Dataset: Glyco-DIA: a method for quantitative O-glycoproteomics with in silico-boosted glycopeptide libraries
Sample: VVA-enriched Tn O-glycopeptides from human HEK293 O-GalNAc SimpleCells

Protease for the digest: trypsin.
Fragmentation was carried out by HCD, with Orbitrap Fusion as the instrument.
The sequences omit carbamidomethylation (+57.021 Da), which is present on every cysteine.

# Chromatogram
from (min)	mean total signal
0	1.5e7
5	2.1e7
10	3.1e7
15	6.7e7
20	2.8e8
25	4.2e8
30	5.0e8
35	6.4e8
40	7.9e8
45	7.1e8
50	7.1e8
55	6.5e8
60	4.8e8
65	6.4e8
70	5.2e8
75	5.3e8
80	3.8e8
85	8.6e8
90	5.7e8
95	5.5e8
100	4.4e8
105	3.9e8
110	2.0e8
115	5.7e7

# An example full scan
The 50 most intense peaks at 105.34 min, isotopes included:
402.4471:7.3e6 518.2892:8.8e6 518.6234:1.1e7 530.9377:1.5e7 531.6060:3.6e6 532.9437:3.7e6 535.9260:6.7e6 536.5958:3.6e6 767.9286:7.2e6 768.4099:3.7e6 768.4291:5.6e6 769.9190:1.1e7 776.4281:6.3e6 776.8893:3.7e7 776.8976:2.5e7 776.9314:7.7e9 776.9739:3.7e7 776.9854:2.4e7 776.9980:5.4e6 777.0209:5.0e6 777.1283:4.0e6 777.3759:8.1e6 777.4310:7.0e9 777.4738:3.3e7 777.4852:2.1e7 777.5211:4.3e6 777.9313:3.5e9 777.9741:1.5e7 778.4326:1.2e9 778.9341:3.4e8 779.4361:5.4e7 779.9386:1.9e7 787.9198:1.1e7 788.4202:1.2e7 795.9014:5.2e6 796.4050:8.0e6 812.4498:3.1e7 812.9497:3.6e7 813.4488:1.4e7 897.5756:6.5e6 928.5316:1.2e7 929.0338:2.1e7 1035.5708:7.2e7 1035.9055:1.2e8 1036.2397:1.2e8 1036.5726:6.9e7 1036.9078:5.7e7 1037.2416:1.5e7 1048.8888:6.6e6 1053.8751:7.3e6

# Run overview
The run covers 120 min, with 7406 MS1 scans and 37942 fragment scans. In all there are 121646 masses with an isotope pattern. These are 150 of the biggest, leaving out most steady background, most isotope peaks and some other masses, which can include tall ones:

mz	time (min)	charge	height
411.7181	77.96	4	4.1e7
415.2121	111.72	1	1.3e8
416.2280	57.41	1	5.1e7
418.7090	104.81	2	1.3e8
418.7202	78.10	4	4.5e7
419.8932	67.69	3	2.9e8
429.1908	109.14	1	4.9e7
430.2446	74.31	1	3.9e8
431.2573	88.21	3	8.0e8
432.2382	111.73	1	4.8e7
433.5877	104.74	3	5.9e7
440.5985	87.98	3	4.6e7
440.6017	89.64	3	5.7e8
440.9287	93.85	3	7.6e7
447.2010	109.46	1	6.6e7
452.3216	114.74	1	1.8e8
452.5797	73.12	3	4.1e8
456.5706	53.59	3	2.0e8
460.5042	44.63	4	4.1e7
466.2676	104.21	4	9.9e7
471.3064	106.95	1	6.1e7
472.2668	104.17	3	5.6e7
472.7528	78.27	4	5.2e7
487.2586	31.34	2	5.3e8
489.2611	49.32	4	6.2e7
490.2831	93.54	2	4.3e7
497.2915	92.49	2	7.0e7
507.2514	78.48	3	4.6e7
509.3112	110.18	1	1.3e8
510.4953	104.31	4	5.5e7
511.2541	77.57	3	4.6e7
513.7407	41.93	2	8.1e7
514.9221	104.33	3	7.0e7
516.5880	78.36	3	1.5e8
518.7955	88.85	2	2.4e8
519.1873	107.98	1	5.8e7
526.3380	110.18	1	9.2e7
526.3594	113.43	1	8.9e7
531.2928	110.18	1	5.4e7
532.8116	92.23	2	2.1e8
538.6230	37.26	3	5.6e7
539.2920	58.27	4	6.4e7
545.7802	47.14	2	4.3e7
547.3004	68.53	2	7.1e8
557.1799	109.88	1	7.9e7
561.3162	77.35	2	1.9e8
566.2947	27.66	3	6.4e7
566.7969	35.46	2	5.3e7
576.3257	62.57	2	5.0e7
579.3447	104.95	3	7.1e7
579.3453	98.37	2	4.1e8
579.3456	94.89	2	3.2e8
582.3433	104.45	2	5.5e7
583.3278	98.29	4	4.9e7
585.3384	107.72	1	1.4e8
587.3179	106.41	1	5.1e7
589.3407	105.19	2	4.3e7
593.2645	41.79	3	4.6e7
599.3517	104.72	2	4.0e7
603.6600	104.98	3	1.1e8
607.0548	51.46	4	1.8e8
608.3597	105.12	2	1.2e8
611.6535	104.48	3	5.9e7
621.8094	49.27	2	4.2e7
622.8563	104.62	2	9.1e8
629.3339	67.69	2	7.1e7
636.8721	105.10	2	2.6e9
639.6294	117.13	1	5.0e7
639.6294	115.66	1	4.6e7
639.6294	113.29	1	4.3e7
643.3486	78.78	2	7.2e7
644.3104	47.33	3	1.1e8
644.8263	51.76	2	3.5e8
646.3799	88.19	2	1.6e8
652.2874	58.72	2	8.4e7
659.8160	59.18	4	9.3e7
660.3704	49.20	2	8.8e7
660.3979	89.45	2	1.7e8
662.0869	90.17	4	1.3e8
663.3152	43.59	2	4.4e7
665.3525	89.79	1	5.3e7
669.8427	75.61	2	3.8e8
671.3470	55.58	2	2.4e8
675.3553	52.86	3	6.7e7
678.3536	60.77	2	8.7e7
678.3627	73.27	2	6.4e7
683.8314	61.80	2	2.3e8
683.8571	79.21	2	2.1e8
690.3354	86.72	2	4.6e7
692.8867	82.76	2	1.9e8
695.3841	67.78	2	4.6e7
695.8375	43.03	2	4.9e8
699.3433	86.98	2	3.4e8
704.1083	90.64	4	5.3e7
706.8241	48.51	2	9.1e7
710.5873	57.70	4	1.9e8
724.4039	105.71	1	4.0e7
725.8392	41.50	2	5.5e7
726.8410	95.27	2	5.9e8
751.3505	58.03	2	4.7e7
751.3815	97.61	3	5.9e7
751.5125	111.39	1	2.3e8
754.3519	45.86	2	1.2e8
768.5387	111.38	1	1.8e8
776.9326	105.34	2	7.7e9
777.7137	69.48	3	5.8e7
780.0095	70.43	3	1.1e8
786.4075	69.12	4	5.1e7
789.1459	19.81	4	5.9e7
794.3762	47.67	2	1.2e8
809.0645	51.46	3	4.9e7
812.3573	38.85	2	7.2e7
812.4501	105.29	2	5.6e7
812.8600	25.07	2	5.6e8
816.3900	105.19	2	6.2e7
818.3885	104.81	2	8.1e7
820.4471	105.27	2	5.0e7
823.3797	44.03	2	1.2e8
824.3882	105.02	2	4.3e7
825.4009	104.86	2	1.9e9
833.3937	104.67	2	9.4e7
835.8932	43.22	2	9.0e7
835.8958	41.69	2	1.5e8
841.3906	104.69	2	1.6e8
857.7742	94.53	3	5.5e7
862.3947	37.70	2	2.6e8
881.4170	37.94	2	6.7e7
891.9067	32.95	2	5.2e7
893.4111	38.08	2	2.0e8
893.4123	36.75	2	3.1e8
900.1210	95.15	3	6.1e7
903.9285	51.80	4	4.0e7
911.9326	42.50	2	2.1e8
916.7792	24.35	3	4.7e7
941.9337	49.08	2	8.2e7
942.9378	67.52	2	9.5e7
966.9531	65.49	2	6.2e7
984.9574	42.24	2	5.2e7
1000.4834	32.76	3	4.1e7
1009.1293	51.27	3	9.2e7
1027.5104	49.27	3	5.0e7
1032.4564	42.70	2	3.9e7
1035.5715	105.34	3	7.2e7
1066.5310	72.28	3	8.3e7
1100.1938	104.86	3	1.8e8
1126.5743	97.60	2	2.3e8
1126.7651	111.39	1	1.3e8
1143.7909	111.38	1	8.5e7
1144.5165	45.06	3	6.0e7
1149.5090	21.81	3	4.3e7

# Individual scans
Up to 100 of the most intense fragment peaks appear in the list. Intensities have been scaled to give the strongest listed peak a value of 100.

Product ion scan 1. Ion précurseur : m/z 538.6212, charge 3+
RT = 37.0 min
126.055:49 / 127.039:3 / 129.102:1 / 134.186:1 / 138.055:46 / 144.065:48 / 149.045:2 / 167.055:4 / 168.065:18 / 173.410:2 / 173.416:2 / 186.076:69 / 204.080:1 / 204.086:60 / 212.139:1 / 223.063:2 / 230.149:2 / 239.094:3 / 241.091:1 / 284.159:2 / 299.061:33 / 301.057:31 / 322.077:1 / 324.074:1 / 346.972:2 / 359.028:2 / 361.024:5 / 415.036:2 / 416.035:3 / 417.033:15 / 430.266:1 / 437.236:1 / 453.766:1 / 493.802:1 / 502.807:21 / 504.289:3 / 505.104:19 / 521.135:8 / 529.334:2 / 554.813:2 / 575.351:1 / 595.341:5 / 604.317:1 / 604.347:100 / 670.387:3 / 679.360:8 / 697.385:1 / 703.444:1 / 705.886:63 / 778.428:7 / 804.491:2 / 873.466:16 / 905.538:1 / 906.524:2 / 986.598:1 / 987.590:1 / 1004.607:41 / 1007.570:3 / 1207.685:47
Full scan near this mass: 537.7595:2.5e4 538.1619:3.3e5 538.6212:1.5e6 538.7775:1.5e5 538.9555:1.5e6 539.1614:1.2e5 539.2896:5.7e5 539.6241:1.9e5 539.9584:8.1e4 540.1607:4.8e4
Rank 1: VTTKVSITR and O-linked sugar of composition HexNAc3 (+609.238 Da), position not fixed by the fragments
Conf.: very likely, 90%
From: Dystroglycan 1 (DAG1, Q14118)
What each peak is: y5 at 575.351, y6 at 703.444, y7 at 804.491, y8 at 905.538, b4 at 430.266, b5 at 529.334, b3-H2O at 284.159, oxonium HexNAc fragment at 138.055, oxonium HexNAc fragment at 144.065, oxonium HexNAc-2H2O at 168.065, oxonium HexNAc-H2O at 186.076, oxonium HexNAc at 204.086, Y0(2+) at 502.807, Y1(2+) at 604.347, Y0 at 1004.607, Y1 at 1207.685, TK-H2O internal at 212.139, TK internal at 230.149

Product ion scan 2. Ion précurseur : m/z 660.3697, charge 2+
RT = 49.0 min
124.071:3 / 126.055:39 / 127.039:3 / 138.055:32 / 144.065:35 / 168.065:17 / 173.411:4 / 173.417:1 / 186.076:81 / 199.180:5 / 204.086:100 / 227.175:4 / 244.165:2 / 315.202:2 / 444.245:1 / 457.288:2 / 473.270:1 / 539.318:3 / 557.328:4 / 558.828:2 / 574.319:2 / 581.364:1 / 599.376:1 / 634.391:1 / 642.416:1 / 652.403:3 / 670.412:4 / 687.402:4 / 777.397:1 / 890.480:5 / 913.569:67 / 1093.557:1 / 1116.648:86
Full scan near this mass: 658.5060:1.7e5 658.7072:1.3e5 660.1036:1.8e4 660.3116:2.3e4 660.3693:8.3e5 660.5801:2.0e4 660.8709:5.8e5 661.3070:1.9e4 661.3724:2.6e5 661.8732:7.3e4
Rank 1: ILLTSAAPK plus O-linked sugar of composition HexNAc2 (+406.159 Da), site not determined
Conf.: very likely, 90%
From: Syndecan-2 (SDC2, P34741)
What each peak is: y2 at 244.165, y3 at 315.202, y5 at 473.270, y6 at 574.319, y7 at 687.402, b2 at 227.175, b6 at 599.376, b7 at 670.412, b6-H2O at 581.364, b7-H2O at 652.403, a2 at 199.180, a7 at 642.416, oxonium HexNAc fragment at 138.055, oxonium HexNAc fragment at 144.065, oxonium HexNAc-2H2O at 168.065, oxonium HexNAc-H2O at 186.076, oxonium HexNAc at 204.086, Y0(2+) at 457.288, Y1(2+) at 558.828, Y0 at 913.569, Y1 at 1116.648

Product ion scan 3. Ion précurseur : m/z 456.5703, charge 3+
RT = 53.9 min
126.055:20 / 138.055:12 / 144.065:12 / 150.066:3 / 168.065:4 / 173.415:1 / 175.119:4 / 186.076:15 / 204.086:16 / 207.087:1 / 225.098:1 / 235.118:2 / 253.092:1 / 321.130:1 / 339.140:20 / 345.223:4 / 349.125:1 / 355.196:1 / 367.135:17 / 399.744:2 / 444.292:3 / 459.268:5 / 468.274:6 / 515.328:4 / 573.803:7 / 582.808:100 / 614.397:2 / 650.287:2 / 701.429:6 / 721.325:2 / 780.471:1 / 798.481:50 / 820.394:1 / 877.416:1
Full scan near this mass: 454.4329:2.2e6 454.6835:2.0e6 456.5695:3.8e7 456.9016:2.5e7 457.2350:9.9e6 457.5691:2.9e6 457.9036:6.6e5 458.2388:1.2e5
Rank 1: GGDHPS[Glycan:O-HexNAc1]VAVGIR
Conf.: very likely, 90%
From: Alpha-1,6-mannosyl-glycoprotein 2-beta-N-acetylglucosaminyltransferase (MGAT2, Q10469)
What each peak is: y1 at 175.119, y3 at 345.223, y4 at 444.292, y5 at 515.328, y6 at 614.397, y7 at 701.429, y8 at 798.481, y8(2+) at 399.744, y9(2+) at 468.274, b4 at 367.135, b7 at 650.287, b8 at 721.325, b9 at 820.394, b10 at 877.416, y8-H2O at 780.471, y9-H2O(2+) at 459.268, b4-H2O at 349.125, a4 at 339.140, oxonium HexNAc fragment at 138.055, oxonium HexNAc fragment at 144.065, oxonium HexNAc-2H2O at 168.065, oxonium HexNAc-H2O at 186.076, oxonium HexNAc at 204.086, Y0(2+) at 582.808, DH-CO internal at 225.098, HP internal at 235.118, DH internal at 253.092, PSVA internal at 355.196

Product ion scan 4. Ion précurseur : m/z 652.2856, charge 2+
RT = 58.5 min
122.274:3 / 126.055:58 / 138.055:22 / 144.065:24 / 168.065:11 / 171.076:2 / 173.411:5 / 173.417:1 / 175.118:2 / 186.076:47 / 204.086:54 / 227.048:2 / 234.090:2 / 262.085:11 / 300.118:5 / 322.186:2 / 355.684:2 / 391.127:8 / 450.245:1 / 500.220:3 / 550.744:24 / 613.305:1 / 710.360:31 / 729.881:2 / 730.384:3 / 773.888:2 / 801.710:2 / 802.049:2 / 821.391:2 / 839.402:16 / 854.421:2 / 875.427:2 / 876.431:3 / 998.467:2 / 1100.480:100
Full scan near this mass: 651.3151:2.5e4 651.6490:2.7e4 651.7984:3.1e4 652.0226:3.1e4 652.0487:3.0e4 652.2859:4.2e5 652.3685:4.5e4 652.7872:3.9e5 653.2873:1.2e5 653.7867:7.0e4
Rank 1: T[Glycan:O-HexNAc1]CEPYQFR
Conf.: very likely, 90%
From: Prolow-density lipoprotein receptor-related protein 1 (LRP1, Q07954)
What each peak is: y1 at 175.118, y2 at 322.186, y3 at 450.245, y4 at 613.305, y5 at 710.360, y5(2+) at 355.684, y6 at 839.402, y7(2+) at 500.220, b2 at 262.085, b3 at 391.127, y6-H2O at 821.391, a2 at 234.090, oxonium HexNAc fragment at 138.055, oxonium HexNAc fragment at 144.065, oxonium HexNAc-2H2O at 168.065, oxonium HexNAc-H2O at 186.076, oxonium HexNAc at 204.086, Y0(2+) at 550.744, Y0 at 1100.480

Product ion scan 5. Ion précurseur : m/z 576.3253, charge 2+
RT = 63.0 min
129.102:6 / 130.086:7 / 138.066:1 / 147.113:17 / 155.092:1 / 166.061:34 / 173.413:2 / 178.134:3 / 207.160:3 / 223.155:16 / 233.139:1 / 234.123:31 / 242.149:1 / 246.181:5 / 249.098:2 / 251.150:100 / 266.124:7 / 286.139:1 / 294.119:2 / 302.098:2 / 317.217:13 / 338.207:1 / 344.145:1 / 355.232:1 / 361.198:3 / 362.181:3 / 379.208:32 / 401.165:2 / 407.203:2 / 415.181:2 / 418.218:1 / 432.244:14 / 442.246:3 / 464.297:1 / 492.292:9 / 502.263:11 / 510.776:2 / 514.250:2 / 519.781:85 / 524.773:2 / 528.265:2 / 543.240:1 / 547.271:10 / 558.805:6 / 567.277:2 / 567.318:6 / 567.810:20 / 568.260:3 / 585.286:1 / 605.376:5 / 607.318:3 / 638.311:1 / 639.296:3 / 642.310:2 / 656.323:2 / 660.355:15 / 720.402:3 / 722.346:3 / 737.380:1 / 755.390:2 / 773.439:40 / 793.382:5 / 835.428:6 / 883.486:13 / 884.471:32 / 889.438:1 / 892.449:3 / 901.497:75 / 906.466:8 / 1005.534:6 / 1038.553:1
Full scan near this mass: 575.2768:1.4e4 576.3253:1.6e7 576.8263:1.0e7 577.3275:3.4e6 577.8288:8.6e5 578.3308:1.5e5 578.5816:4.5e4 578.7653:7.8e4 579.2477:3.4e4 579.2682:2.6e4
Rank 1: HIEIQVLGDK
Conf.: toss-up, 50%
Other candidates: LHQLLDLSGR - long shot, 15%
The evidence is split between these peptides.
From: Propionyl-CoA carboxylase alpha chain, mitochondrial (PCCA, P05165), if the peptide is right
What each peak is (best match): y1 at 147.113, y4 at 432.244, y8 at 901.497, b2 at 251.150, b6 at 720.402, b9 at 1005.534, y1-H2O at 129.102, y1-NH3 at 130.086, y8-H2O at 883.486, y8-NH3 at 884.471, y8-H2O(2+) at 442.246, b2-H2O at 233.139, b3-H2O at 362.181, a2 at 223.155, prec-H2O(2+) at 567.318, prec-NH3(2+) at 567.810, IQ internal at 242.149, LGD internal at 286.139

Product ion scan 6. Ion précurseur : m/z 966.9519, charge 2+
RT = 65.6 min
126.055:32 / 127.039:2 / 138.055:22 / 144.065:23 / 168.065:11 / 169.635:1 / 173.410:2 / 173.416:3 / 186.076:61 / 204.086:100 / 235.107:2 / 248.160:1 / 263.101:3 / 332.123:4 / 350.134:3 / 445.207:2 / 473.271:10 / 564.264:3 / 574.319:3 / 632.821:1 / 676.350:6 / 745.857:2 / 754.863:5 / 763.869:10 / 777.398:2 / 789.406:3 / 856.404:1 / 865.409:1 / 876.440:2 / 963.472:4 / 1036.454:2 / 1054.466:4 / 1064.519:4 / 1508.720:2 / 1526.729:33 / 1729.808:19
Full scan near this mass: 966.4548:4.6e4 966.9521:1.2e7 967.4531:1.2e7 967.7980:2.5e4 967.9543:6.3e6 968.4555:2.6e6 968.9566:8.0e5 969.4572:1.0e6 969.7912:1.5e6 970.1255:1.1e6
Rank 1: DFSLTSSSQTPGATK with O-linked sugar of composition HexNAc2 (+406.159 Da); the site is not settled
Conf.: very likely, 90%
From: Podocalyxin-like protein 2 (PODXL2, Q9NZ53)
What each peak is: y2 at 248.160, y5 at 473.271, y6 at 574.319, y8 at 789.406, y9 at 876.440, y10 at 963.472, y11 at 1064.519, y13(2+) at 632.821, b2 at 263.101, b3 at 350.134, b5 at 564.264, b10 at 1054.466, b3-H2O at 332.123, b4-H2O at 445.207, b10-H2O at 1036.454, a2 at 235.107, oxonium HexNAc fragment at 138.055, oxonium HexNAc fragment at 144.065, oxonium HexNAc-2H2O at 168.065, oxonium HexNAc-H2O at 186.076, oxonium HexNAc at 204.086, Y0(2+) at 763.869, Y1(2+) at 865.409, Y0 at 1526.729, Y1 at 1729.808

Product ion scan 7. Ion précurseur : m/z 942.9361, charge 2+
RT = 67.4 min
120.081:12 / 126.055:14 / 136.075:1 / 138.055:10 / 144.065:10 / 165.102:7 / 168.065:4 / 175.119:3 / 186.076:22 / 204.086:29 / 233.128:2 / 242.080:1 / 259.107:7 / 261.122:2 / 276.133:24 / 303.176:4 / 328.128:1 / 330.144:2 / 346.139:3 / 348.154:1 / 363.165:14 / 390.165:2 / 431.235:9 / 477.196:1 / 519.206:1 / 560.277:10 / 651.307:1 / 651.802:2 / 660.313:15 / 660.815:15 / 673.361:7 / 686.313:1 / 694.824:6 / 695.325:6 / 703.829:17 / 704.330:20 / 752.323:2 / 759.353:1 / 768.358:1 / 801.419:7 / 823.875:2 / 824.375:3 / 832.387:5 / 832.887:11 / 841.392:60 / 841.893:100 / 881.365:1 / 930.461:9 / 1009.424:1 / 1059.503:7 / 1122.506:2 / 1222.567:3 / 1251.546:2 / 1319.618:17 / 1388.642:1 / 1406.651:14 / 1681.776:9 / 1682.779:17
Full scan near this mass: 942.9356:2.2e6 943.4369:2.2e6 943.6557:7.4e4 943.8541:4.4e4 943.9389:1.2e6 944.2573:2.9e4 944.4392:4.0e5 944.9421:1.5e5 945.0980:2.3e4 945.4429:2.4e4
Rank 1: FQS[Glycan:O-HexNAc1]PYEEQLEQQR
Conf.: very likely, 90%
From: Golgi integral membrane protein 4 (GOLIM4, O00461)
What each peak is: y1 at 175.119, y2 at 303.176, y3 at 431.235, y4 at 560.277, y5 at 673.361, y6 at 801.419, y7 at 930.461, y8 at 1059.503, y9 at 1222.567, y10 at 1319.618, y10(2+) at 660.313, y11 at 1406.651, y11(2+) at 703.829, b2 at 276.133, b3 at 363.165, b6 at 752.323, b7 at 881.365, b8 at 1009.424, b9 at 1122.506, b10 at 1251.546, y10-H2O(2+) at 651.307, y10-NH3(2+) at 651.802, y11-H2O at 1388.642, y11-H2O(2+) at 694.824, b2-NH3 at 259.107, b3-NH3 at 346.139, oxonium HexNAc fragment at 138.055, oxonium HexNAc fragment at 144.065, oxonium HexNAc-2H2O at 168.065, oxonium HexNAc-H2O at 186.076, oxonium HexNAc at 204.086, Y0(2+) at 841.392, Y0 at 1681.776, PY-CO internal at 233.128, PY internal at 261.122, SPY-H2O internal at 330.144, SPY internal at 348.154, PYE internal at 390.165, SPYE internal at 477.196, PYEE internal at 519.206, immonium F at 120.081, immonium Y at 136.075, y10(2+) 13C at 660.815, y11-H2O(2+) 13C at 695.325, y11(2+) 13C at 704.330, Y0(2+) 13C at 841.893, Y0 13C at 1682.779

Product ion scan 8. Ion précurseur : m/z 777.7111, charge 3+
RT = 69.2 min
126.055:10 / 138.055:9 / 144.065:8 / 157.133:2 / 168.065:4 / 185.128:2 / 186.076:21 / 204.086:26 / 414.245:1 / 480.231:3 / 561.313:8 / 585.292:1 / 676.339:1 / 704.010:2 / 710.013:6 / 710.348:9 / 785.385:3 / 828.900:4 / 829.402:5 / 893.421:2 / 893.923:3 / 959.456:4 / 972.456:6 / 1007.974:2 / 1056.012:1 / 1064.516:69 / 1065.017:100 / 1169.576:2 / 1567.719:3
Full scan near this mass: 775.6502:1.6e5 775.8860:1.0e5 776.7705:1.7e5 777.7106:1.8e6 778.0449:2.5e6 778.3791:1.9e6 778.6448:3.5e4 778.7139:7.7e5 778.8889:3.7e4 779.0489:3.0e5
Rank 1: LAGTESPVREEPGEDFPAAR with O-linked sugar of composition HexNAc1 (+203.079 Da); the site is not settled
Conf.: very likely, 90%
From: Transferrin receptor protein 1 (TFRC, P02786)
What each peak is: y4 at 414.245, y5 at 561.313, y6 at 676.339, y9 at 959.456, y9(2+) at 480.231, y14(2+) at 785.385, y15(2+) at 828.900, y16(2+) at 893.421, y18(2+) at 972.456, y19(2+) at 1007.974, b2 at 185.128, b11 at 1169.576, b11(2+) at 585.292, b15 at 1567.719, a2 at 157.133, oxonium HexNAc fragment at 138.055, oxonium HexNAc fragment at 144.065, oxonium HexNAc-2H2O at 168.065, oxonium HexNAc-H2O at 186.076, oxonium HexNAc at 204.086, Y0(3+) at 710.013, Y0(2+) at 1064.516, Y0(3+) 13C at 710.348, y15(2+) 13C at 829.402, y16(2+) 13C at 893.923, Y0(2+) 13C at 1065.017

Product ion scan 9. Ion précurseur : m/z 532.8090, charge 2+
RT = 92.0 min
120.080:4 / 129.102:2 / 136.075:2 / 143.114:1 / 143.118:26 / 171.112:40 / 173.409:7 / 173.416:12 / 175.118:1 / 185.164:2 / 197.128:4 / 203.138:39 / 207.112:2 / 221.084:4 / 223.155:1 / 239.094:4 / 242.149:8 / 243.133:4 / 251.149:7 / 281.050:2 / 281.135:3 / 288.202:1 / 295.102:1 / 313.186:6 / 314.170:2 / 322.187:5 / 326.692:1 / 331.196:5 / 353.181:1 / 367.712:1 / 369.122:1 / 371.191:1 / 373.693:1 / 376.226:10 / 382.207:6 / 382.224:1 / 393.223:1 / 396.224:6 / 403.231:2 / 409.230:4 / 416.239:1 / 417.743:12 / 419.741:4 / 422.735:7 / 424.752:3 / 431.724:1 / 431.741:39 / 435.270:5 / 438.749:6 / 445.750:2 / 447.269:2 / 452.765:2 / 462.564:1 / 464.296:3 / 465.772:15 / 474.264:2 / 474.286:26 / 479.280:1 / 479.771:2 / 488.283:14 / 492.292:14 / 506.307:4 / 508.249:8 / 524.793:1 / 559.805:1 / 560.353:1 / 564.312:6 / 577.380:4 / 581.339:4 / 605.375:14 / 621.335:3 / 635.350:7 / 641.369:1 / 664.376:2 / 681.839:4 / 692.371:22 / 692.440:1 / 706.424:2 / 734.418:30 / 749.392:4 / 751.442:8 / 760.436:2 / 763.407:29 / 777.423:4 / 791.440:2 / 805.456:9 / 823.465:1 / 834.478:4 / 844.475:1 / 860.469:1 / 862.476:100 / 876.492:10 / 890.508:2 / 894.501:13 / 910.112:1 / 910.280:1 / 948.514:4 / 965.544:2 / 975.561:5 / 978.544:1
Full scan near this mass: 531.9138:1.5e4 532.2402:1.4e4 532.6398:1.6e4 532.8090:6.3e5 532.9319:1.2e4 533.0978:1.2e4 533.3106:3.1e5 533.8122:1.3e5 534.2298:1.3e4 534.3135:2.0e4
Rank 1: AVPPVSPELR
Conf.: very likely, 90%
From: Chromosome alignment-maintaining phosphoprotein 1 (CHAMP1, Q96JM3)
What each peak is: y1 at 175.118, y2 at 288.202, y8 at 894.501, b2 at 171.112, y8-H2O at 876.492, y8-H2O(2+) at 438.749, y9-H2O at 975.561, y9-H2O(2+) at 488.283, a2 at 143.118

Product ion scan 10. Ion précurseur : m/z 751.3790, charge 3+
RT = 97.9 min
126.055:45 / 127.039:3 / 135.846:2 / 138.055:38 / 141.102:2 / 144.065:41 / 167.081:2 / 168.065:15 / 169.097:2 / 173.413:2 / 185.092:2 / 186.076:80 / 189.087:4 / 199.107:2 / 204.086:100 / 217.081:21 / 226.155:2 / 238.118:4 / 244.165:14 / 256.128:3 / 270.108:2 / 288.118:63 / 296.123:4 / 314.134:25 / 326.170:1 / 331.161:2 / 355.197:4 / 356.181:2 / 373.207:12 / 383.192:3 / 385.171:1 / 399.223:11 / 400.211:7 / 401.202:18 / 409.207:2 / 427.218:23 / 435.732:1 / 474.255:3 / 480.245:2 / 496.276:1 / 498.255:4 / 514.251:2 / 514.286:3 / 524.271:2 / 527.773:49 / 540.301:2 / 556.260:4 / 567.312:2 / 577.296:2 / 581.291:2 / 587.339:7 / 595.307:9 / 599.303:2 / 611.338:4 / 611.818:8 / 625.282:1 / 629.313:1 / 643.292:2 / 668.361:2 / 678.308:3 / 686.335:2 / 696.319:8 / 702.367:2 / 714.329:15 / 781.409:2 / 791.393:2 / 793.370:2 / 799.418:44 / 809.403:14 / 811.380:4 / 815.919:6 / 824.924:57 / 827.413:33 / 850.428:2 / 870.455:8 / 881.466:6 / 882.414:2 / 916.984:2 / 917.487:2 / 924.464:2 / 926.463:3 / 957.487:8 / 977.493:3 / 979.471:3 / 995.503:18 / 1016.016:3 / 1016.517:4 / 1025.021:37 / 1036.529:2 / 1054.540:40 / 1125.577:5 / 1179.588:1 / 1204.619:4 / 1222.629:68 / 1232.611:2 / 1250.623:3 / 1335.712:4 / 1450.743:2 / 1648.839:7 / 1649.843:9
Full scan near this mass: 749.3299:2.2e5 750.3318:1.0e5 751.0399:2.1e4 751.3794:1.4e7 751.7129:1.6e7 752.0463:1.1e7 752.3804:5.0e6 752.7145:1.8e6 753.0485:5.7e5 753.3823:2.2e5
Rank 1: SEALPTDLPAPSAPDLTEPK + O-linked sugar of composition HexNAc1 (+203.079 Da) (site open)
Conf.: very likely, 90%
From: Glucosidase 2 subunit beta (PRKCSH, P14314)
What each peak is: y2 at 244.165, y3 at 373.207, y4 at 474.255, y5 at 587.339, y6 at 702.367, y7 at 799.418, y7(2+) at 400.211, y8 at 870.455, y8(2+) at 435.732, y9 at 957.487, y10 at 1054.540, y10(2+) at 527.773, y11 at 1125.577, y12 at 1222.629, y12(2+) at 611.818, y13 at 1335.712, y13(2+) at 668.361, y14 at 1450.743, y16 at 1648.839, y16(2+) at 824.924, y17(2+) at 881.466, y18(2+) at 916.984, b2 at 217.081, b3 at 288.118, b4 at 401.202, b5 at 498.255, b6 at 599.303, b7 at 714.329, b8 at 827.413, b9 at 924.464, b10 at 995.503, b12 at 1179.588, b13 at 1250.623, y2-H2O at 226.155, y3-H2O at 355.197, y3-NH3 at 356.181, y7-H2O at 781.409, y8-NH3(2+) at 427.218, y10-H2O at 1036.529, y12-H2O at 1204.619, y16-H2O(2+) at 815.919, b3-H2O at 270.108, b4-H2O at 383.192, b5-H2O at 480.245, b6-H2O at 581.291, b7-H2O at 696.319, b8-H2O at 809.403, b10-H2O at 977.493, b13-H2O at 1232.611, a2 at 189.087, a7 at 686.335, oxonium HexNAc fragment at 138.055, oxonium HexNAc fragment at 144.065, oxonium HexNAc-2H2O at 168.065, oxonium HexNAc-H2O at 186.076, oxonium HexNAc at 204.086, Y0(2+) at 1025.021, PA-CO internal at 141.102, PS-H2O internal at 167.081, PA internal at 169.097, PS internal at 185.092, PT internal at 199.107, APS-H2O internal at 238.118, APS internal at 256.128, PTD-H2O internal at 296.123, PTD internal at 314.134, DLP internal at 326.170, PTDLP internal at 524.271, PDLTE internal at 556.260, PTDLPA internal at 595.307, y18(2+) 13C at 917.487, y16 13C at 1649.843

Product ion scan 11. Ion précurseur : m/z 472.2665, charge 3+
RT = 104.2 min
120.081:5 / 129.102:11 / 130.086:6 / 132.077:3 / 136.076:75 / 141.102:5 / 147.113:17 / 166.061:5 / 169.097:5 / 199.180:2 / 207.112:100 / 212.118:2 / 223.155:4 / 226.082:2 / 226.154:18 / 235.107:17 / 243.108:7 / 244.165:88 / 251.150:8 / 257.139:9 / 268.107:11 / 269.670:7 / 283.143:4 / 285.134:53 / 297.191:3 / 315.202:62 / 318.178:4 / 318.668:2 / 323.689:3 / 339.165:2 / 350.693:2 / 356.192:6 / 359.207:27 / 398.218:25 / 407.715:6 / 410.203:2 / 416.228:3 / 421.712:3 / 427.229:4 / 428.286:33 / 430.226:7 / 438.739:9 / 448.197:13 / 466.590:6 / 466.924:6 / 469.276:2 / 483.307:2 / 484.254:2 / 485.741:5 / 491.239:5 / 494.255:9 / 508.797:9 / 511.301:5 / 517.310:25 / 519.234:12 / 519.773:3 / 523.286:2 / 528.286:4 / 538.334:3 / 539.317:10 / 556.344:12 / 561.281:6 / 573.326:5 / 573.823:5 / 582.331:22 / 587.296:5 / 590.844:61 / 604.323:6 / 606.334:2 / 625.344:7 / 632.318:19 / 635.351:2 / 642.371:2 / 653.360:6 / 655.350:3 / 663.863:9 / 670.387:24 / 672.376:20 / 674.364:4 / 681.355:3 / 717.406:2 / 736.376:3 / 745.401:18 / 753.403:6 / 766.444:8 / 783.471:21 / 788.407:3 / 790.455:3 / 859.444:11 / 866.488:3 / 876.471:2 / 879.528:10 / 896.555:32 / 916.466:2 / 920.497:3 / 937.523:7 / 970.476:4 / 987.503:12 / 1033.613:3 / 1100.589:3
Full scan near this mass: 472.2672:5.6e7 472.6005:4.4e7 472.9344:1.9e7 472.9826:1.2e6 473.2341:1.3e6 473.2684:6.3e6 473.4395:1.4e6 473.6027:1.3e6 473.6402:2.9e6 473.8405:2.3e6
Rank 1: AYFHLLNQIAPK
Conf.: near certain, 99%
From: Plastin-3 (PLS3, P13797) (or a close relative)
What each peak is: y1 at 147.113, y2 at 244.165, y3 at 315.202, y4 at 428.286, y5 at 556.344, y6 at 670.387, y7 at 783.471, y8 at 896.555, y9 at 1033.613, y9(2+) at 517.310, y10(2+) at 590.844, y11(2+) at 672.376, b2 at 235.107, b4 at 519.234, b5 at 632.318, b6 at 745.401, b7 at 859.444, b7(2+) at 430.226, b8 at 987.503, b8(2+) at 494.255, b9 at 1100.589, y1-H2O at 129.102, y1-NH3 at 130.086, y2-H2O at 226.154, y3-H2O at 297.191, y5-NH3 at 539.317, y6-NH3 at 653.360, y7-NH3 at 766.444, y8-NH3 at 879.528, y9-NH3(2+) at 508.797, y10-NH3(2+) at 582.331, y11-NH3(2+) at 663.863, b7-NH3(2+) at 421.712, b8-NH3 at 970.476, b8-NH3(2+) at 485.741, a2 at 207.112, a4 at 491.239, a5 at 604.323, a6 at 717.406, prec-NH3(3+) at 466.590, AP-CO internal at 141.102, AP internal at 169.097, HL-CO internal at 223.155, NQ internal at 243.108, HL internal at 251.150, FH-CO internal at 257.139, FH internal at 285.134, LNQ internal at 356.192, FHL internal at 398.218, NQIA internal at 427.229, YFH internal at 448.197, LLNQ internal at 469.276, FHLL internal at 511.301, YFHL internal at 561.281, immonium F at 120.081, immonium Y at 136.076, prec-NH3(3+) 13C at 466.924

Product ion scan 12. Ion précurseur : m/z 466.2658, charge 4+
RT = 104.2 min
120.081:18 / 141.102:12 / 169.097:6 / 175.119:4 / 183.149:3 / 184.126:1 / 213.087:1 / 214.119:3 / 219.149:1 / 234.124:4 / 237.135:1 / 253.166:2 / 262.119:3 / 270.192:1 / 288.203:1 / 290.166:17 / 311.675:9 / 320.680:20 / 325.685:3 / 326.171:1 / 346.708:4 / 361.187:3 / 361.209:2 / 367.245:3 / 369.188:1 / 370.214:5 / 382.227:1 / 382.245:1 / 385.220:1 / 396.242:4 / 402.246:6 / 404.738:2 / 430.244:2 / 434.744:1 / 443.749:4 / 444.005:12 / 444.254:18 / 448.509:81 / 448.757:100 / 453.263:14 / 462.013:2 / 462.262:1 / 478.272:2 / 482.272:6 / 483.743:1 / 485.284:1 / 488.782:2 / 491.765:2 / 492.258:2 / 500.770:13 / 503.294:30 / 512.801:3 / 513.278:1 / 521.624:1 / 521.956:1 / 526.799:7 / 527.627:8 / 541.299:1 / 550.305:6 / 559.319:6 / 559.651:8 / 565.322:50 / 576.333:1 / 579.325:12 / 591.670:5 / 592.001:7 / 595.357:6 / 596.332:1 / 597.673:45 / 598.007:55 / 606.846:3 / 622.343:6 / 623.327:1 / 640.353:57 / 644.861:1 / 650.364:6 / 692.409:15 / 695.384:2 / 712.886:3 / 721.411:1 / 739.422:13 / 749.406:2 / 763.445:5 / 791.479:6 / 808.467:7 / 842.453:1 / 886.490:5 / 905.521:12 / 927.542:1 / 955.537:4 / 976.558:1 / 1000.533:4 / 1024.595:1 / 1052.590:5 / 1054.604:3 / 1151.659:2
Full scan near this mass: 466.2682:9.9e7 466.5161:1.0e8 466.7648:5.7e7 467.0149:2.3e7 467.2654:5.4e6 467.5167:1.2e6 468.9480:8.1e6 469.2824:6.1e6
Rank 1: APIRPDIVNFVHTNLR
Conf.: near certain, 99%
From: Large ribosomal subunit protein uL4 (RPL4, P36578)
What each peak is: y1 at 175.119, y2 at 288.203, y3 at 402.246, y4 at 503.294, y5 at 640.353, y5(2+) at 320.680, y6 at 739.422, y6(2+) at 370.214, y7 at 886.490, y7(2+) at 443.749, y8 at 1000.533, y8(2+) at 500.770, y9(2+) at 550.305, y10(2+) at 606.846, y12(2+) at 712.886, y13(3+) at 527.627, y14(3+) at 565.322, y15(3+) at 597.673, y15(4+) at 448.509, b2 at 169.097, b6 at 650.364, b6(2+) at 325.685, b7 at 763.445, b7(2+) at 382.227, b9 at 976.558, b9(2+) at 488.782, y2-H2O at 270.192, y3-NH3 at 385.220, y4-H2O at 485.284, y5-H2O at 622.343, y5-NH3 at 623.327, y5-H2O(2+) at 311.675, y6-H2O at 721.411, y6-H2O(2+) at 361.209, y7-H2O(2+) at 434.744, y8-H2O(2+) at 491.765, y8-NH3(2+) at 492.258, y9-H2O(2+) at 541.299, a2 at 141.102, prec-NH3(4+) at 462.013, PD internal at 213.087, VN internal at 214.119, NF-CO internal at 234.124, VH internal at 237.135, NF internal at 262.119, PDI internal at 326.171, VNF internal at 361.187, PIR internal at 367.245, RPD internal at 369.188, IRPD internal at 482.272, PIRPD internal at 579.325, PIRPDI internal at 692.409, immonium F at 120.081, y15(4+) 13C at 448.757, prec-NH3(4+) 13C at 462.262, y15(3+) 13C at 598.007

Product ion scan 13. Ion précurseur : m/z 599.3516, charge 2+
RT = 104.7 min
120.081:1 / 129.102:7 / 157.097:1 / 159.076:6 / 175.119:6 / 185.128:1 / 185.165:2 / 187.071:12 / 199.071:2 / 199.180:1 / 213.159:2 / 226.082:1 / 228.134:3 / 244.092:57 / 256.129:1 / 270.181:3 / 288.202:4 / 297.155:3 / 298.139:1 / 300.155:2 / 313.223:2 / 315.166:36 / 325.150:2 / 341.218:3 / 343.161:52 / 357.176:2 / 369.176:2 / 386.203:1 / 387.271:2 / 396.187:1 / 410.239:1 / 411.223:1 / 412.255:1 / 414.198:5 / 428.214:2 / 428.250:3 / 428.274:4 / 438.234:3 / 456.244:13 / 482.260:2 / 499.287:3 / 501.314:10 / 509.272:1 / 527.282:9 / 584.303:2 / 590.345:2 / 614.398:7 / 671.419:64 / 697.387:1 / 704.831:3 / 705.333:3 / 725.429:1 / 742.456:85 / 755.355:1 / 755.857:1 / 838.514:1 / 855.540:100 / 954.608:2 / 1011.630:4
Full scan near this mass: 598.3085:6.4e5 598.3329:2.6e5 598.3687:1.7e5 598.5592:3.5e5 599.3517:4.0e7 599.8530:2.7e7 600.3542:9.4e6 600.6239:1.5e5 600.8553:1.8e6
Rank 1: DAGVIAGLNVLR
Conf.: near certain, 99%
From: Heat shock 70 kDa protein 1A (HSPA1A, P0DMV8) (or a close relative)
What each peak is: y1 at 175.119, y2 at 288.202, y3 at 387.271, y4 at 501.314, y5 at 614.398, y6 at 671.419, y7 at 742.456, y8 at 855.540, y8(2+) at 428.274, y9 at 954.608, y10 at 1011.630, b2 at 187.071, b3 at 244.092, b4 at 343.161, b5 at 456.244, b6 at 527.282, b7 at 584.303, b8 at 697.387, y7-NH3 at 725.429, y8-NH3 at 838.514, b3-H2O at 226.082, b4-H2O at 325.150, b5-H2O at 438.234, b6-H2O at 509.272, a2 at 159.076, a4 at 315.166, a5 at 428.250, a6 at 499.287, prec-H2O(2+) at 590.345, GV-CO internal at 129.102, GV internal at 157.097, IA internal at 185.128, VI-CO internal at 185.165, VI internal at 213.159, LN internal at 228.134, GVI internal at 270.181, AGVI internal at 341.218

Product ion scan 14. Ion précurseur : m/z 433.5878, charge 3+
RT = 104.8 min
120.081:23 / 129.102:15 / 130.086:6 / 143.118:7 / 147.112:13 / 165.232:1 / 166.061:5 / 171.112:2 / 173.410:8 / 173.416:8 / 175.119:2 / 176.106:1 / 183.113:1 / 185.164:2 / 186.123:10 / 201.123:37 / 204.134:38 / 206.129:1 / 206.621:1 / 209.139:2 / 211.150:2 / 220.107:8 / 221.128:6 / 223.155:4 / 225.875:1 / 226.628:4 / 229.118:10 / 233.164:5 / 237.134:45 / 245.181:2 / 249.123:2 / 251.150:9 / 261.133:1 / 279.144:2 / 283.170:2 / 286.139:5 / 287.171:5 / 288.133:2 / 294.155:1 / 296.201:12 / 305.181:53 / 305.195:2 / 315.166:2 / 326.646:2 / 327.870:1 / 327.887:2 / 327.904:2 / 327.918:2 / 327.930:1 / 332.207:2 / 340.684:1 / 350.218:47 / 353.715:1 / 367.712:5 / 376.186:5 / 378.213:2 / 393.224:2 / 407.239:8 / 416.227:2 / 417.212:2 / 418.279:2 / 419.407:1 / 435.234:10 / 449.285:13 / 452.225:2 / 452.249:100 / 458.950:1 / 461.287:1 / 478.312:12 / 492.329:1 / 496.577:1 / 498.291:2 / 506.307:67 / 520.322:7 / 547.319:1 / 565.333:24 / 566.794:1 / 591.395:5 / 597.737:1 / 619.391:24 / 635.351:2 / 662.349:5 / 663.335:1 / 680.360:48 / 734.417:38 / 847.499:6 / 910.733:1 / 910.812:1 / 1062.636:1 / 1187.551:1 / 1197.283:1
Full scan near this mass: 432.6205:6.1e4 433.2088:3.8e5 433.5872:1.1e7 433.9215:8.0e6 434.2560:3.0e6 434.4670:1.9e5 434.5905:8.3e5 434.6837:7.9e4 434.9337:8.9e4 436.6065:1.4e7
Rank 1: VHLVGIDIFTGK
Conf.: near certain, 99%
From: Eukaryotic translation initiation factor 5A-1 (EIF5A, P63241) (or a close relative)
What each peak is: y1 at 147.112, y2 at 204.134, y3 at 305.181, y4 at 452.249, y4(2+) at 226.628, y5 at 565.333, y5(2+) at 283.170, y6 at 680.360, y6(2+) at 340.684, b2 at 237.134, b3 at 350.218, b4 at 449.285, b5 at 506.307, b6 at 619.391, b7 at 734.417, b7(2+) at 367.712, b8 at 847.499, y1-H2O at 129.102, y1-NH3 at 130.086, y2-H2O at 186.123, y3-H2O at 287.171, y5-H2O at 547.319, y6-H2O at 662.349, y6-NH3 at 663.335, b3-H2O at 332.207, a2 at 209.139, a5 at 478.312, a6 at 591.395, GI-CO internal at 143.118, GI internal at 171.112, ID-CO internal at 201.123, FT-CO internal at 221.128, HL-CO internal at 223.155, ID internal at 229.118, FT internal at 249.123, HL internal at 251.150, GID internal at 286.139, DIF internal at 376.186, HLVG internal at 407.239, immonium F at 120.081

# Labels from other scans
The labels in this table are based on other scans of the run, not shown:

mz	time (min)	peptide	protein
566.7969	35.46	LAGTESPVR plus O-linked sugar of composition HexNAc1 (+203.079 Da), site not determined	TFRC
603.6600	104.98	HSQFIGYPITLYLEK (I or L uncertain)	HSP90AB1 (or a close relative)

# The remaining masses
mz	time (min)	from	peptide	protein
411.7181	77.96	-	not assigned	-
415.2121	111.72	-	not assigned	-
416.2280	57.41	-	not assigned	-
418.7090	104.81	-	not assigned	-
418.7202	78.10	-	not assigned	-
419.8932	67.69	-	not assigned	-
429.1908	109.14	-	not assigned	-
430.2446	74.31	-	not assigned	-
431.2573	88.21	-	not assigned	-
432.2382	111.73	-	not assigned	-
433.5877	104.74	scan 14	VHLVGIDIFTGK	EIF5A (or a close relative)
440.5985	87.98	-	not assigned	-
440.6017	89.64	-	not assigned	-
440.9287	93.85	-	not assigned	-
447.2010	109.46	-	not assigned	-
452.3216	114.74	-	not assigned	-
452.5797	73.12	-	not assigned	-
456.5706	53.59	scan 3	GGDHPS[Glycan:O-HexNAc1]VAVGIR	MGAT2
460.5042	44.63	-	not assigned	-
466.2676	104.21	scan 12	APIRPDIVNFVHTNLR	RPL4
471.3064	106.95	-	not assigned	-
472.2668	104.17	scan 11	AYFHLLNQIAPK	PLS3 (or a close relative)
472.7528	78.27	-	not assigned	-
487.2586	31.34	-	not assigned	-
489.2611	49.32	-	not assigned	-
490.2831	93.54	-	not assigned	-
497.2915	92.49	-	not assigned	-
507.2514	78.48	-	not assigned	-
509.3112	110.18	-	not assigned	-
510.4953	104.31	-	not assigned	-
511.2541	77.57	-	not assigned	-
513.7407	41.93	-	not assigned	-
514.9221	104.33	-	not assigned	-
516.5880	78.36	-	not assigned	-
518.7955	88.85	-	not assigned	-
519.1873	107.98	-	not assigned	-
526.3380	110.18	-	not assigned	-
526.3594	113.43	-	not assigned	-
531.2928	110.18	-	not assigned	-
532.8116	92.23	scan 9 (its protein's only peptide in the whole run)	AVPPVSPELR	CHAMP1 (rests on one peptide)
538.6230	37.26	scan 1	VTTKVSITR plus O-linked sugar of composition HexNAc3 (+609.238 Da), site not determined	DAG1
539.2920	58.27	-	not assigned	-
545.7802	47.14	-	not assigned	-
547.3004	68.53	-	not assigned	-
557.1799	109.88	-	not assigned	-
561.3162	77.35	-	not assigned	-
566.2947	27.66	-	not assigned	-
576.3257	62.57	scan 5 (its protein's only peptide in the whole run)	HIEIQVLGDK (uncertain)	PCCA, if the peptide is right (rests on one peptide)
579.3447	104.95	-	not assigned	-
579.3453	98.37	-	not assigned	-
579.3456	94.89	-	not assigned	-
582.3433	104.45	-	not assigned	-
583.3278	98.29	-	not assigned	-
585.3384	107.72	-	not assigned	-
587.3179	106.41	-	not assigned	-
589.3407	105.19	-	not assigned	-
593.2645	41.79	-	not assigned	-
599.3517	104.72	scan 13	DAGVIAGLNVLR	HSPA1A (or a close relative)
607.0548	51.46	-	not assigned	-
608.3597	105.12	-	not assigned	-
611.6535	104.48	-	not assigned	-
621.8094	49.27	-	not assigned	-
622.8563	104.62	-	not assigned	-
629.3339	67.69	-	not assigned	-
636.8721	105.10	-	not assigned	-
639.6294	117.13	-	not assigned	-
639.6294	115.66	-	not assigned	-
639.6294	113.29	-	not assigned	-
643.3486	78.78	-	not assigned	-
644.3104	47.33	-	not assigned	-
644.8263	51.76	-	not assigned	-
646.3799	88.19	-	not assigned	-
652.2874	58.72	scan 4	T[Glycan:O-HexNAc1]CEPYQFR	LRP1
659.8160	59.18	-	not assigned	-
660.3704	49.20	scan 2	ILLTSAAPK + O-linked sugar of composition HexNAc2 (+406.159 Da) (site open)	SDC2
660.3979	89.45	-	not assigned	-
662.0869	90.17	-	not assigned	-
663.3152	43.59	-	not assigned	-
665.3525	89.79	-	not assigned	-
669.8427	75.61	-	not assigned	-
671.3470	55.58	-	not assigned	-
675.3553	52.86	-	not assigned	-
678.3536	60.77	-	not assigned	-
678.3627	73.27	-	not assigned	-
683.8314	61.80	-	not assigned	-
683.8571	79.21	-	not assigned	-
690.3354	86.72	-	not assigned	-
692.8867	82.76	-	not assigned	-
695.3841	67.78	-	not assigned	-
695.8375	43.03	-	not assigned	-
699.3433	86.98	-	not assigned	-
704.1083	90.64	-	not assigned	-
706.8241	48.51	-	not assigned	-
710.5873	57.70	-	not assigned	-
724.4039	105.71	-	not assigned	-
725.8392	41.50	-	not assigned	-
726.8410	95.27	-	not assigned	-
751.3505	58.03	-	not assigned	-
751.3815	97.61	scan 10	SEALPTDLPAPSAPDLTEPK with O-linked sugar of composition HexNAc1 (+203.079 Da) (unlocalised)	PRKCSH
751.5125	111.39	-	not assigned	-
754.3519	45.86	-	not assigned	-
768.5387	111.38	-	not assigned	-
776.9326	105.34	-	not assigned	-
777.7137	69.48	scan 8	LAGTESPVREEPGEDFPAAR with O-linked sugar of composition HexNAc1 (+203.079 Da); the site is not settled	TFRC
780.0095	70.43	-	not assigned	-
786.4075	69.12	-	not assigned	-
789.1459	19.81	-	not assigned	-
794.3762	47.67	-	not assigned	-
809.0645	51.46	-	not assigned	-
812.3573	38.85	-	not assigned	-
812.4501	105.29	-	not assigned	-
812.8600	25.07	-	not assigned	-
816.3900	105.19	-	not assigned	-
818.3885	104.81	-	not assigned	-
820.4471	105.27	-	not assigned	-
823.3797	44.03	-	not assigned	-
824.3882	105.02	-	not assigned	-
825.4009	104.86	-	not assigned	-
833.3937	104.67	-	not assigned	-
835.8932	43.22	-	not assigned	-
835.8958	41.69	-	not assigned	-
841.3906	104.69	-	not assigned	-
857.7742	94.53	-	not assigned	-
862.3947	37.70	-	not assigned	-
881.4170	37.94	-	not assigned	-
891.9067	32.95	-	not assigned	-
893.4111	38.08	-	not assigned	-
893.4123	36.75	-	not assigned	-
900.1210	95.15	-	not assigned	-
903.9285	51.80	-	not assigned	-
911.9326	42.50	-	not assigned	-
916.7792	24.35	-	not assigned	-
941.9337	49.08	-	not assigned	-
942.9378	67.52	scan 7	FQS[Glycan:O-HexNAc1]PYEEQLEQQR	GOLIM4
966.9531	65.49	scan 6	DFSLTSSSQTPGATK, carrying O-linked sugar of composition HexNAc2 (+406.159 Da) at an undetermined site	PODXL2
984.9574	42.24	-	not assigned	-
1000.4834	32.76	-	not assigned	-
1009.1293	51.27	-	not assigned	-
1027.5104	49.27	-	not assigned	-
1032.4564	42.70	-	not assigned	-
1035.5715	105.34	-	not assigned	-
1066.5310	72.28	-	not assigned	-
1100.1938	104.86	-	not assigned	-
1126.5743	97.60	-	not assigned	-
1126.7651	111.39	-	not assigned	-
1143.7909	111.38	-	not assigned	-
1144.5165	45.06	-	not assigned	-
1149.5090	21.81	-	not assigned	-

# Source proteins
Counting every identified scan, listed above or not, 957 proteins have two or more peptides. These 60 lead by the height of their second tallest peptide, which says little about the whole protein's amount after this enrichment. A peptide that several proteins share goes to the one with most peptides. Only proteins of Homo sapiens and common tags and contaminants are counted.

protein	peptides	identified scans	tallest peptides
Transferrin receptor protein 1 (TFRC, P02786)	3	4	5.8e7 5.3e7 3.0e5
Dystroglycan 1 (DAG1, Q14118)	4	13	5.6e7 4.9e7 3.0e7
Histone H2A type 1-D (H2AC7, P20671) (or a close relative)	6	11	9.9e7 4.5e7 1.1e7
Heat shock 70 kDa protein 1A (HSPA1A, P0DMV8)	42	68	4.0e7 3.7e7 3.4e7
Actin, cytoplasmic 2 (ACTG1, P63261) (or a close relative)	22	84	2.1e8 3.5e7 3.3e7
Multiple epidermal growth factor-like domains protein 9 (MEGF9, Q9H1U4)	2	8	3.2e7 3.2e7
Syndecan-2 (SDC2, P34741)	3	5	8.8e7 3.0e7 7.5e5
Tubulin beta chain (TUBB, P07437)	19	36	2.0e8 2.7e7 2.3e7
Heterogeneous nuclear ribonucleoprotein U (HNRNPU, Q00839)	29	36	2.2e7 2.2e7 1.3e7
Golgi integral membrane protein 4 (GOLIM4, O00461)	14	29	9.5e7 2.0e7 1.6e7
Prolow-density lipoprotein receptor-related protein 1 (LRP1, Q07954)	6	9	8.4e7 2.0e7 8.1e6
Heat shock protein HSP 90-beta (HSP90AB1, P08238)	37	51	1.1e8 1.9e7 1.0e7
Protein disulfide-isomerase (P4HB, P07237)	15	18	2.2e7 1.8e7 1.4e6
Histone H2B type 1-D (H2BC5, P58876) (or a close relative)	7	10	2.9e7 1.7e7 1.3e7
Protein GOLM2 (GOLM2, Q6P4E1)	7	16	2.7e7 1.5e7 6.7e6
Nidogen-1 (NID1, P14543)	5	17	3.2e7 1.4e7 8.4e6
Large ribosomal subunit protein uL22 (RPL17, P18621)	6	9	1.7e7 1.4e7 2.9e5
Calnexin (CANX, P27824)	11	13	3.3e7 1.3e7 6.8e5
Histone H1.4 (H1-4, P10412)	9	13	1.4e7 1.3e7 4.8e6
Heat shock protein HSP 90-alpha (HSP90AA1, P07900)	19	30	1.3e7 1.2e7 6.2e6
Amyloid-beta precursor protein (APP, P05067)	9	21	6.7e7 1.2e7 5.7e6
Sushi domain-containing protein 5 (SUSD5, O60279)	5	10	1.8e7 1.2e7 6.2e6
Endoplasmic reticulum mannosyl-oligosaccharide 1,2-alpha-mannosidase (MAN1B1, Q9UKM7)	11	23	1.4e7 1.0e7 7.9e6
Alpha-enolase (ENO1, P06733)	16	22	1.0e7 1.0e7 5.0e6
Trifunctional purine biosynthetic protein adenosine-3 (GART, P22102)	9	11	3.5e7 1.0e7 9.5e6
Spliceosome RNA helicase DDX39B (DDX39B, Q13838)	8	11	1.2e7 1.0e7 5.5e6
Uncharacterized protein KIAA2013 (KIAA2013, Q8IYS2)	2	2	2.4e7 1.0e7
Glucosidase 2 subunit beta (PRKCSH, P14314)	9	17	5.9e7 9.9e6 7.1e5
Nucleobindin-1 (NUCB1, Q02818)	11	26	3.3e7 9.7e6 1.7e6
Histone H3.3 (H3-3A, P84243) (or a close relative)	4	5	1.9e7 9.7e6 5.6e6
Podocalyxin-like protein 2 (PODXL2, Q9NZ53)	2	15	6.2e7 9.6e6
Tubulin alpha-1A chain (TUBA1A, Q71U36) (or a close relative)	10	13	1.3e7 8.9e6 3.5e6
N-terminal Xaa-Pro-Lys N-methyltransferase 1 (NTMT1, Q9BV86)	2	2	2.1e7 8.5e6
Histone H2B type 1-J (H2BC11, P06899) (or a close relative)	4	4	8.7e6 8.4e6 2.3e5
Histone H4 (H4C1, P62805)	8	12	3.3e7 8.0e6 7.8e6
Volume-regulated anion channel subunit LRRC8D (LRRC8D, Q7L1W4)	6	12	9.7e6 7.8e6 7.5e6
Semaphorin-4D (SEMA4D, Q92854)	2	5	1.4e7 7.7e6
Low-density lipoprotein receptor-related protein 11 (LRP11, Q86VZ4)	8	19	9.4e6 7.6e6 3.0e6
Low-density lipoprotein receptor-related protein 2 (LRP2, P98164)	12	15	8.1e6 7.5e6 5.8e6
Isoleucine--tRNA ligase, mitochondrial (IARS2, Q9NSE4)	5	5	1.5e7 7.0e6 6.6e6
Versican core protein (VCAN, P13611)	26	46	9.8e6 6.9e6 6.9e6
Heterogeneous nuclear ribonucleoproteins A2/B1 (HNRNPA2B1, P22626)	16	27	3.7e7 6.9e6 4.3e6
Low-density lipoprotein receptor (LDLR, P01130)	5	9	1.7e7 6.7e6 2.3e6
Heterogeneous nuclear ribonucleoprotein A/B (HNRNPAB, Q99729)	8	10	2.3e7 6.6e6 5.7e6
Podocalyxin (PODXL, O00592)	7	20	2.9e7 6.0e6 2.4e6
Very low-density lipoprotein receptor (VLDLR, P98155)	3	4	8.1e6 6.0e6 4.1e6
Adenylate kinase 4, mitochondrial (AK4, P27144)	3	7	7.2e6 5.8e6 1.5e6
Proline-rich transmembrane protein 4 (PRRT4, C9JH25)	4	5	1.6e7 5.8e6 2.8e6
Large ribosomal subunit protein bL28m (MRPL28, Q13084)	2	2	7.3e6 5.6e6
Glyceraldehyde-3-phosphate dehydrogenase (GAPDH, P04406)	14	26	1.0e7 5.4e6 3.5e6
Matrin-3 (MATR3, P43243)	14	16	6.6e6 5.2e6 1.1e6
Trans-Golgi network integral membrane protein 2 (TGOLN2, O43493)	8	27	1.0e7 4.8e6 2.4e6
Heterogeneous nuclear ribonucleoprotein A1 (HNRNPA1, P09651)	13	16	1.3e7 4.6e6 3.6e6
MANSC domain-containing protein 1 (MANSC1, Q9H8J5)	4	8	6.7e6 4.2e6 2.8e6
S-formylglutathione hydrolase (ESD, P10768)	2	8	7.3e6 4.2e6
Neural proliferation differentiation and control protein 1 (NPDC1, Q9NQX5)	3	10	9.6e6 4.1e6 3.0e6
Peptidyl-prolyl cis-trans isomerase A (PPIA, P62937)	10	16	3.3e7 4.0e6 3.8e6
Carboxypeptidase D (CPD, O75976)	7	16	2.1e7 4.0e6 5.7e5
Amyloid beta precursor like protein 2 (APLP2, Q06481)	4	8	4.1e6 4.0e6 8.9e5
Fatty acid synthase (FASN, P49327)	21	23	9.8e6 3.9e6 3.7e6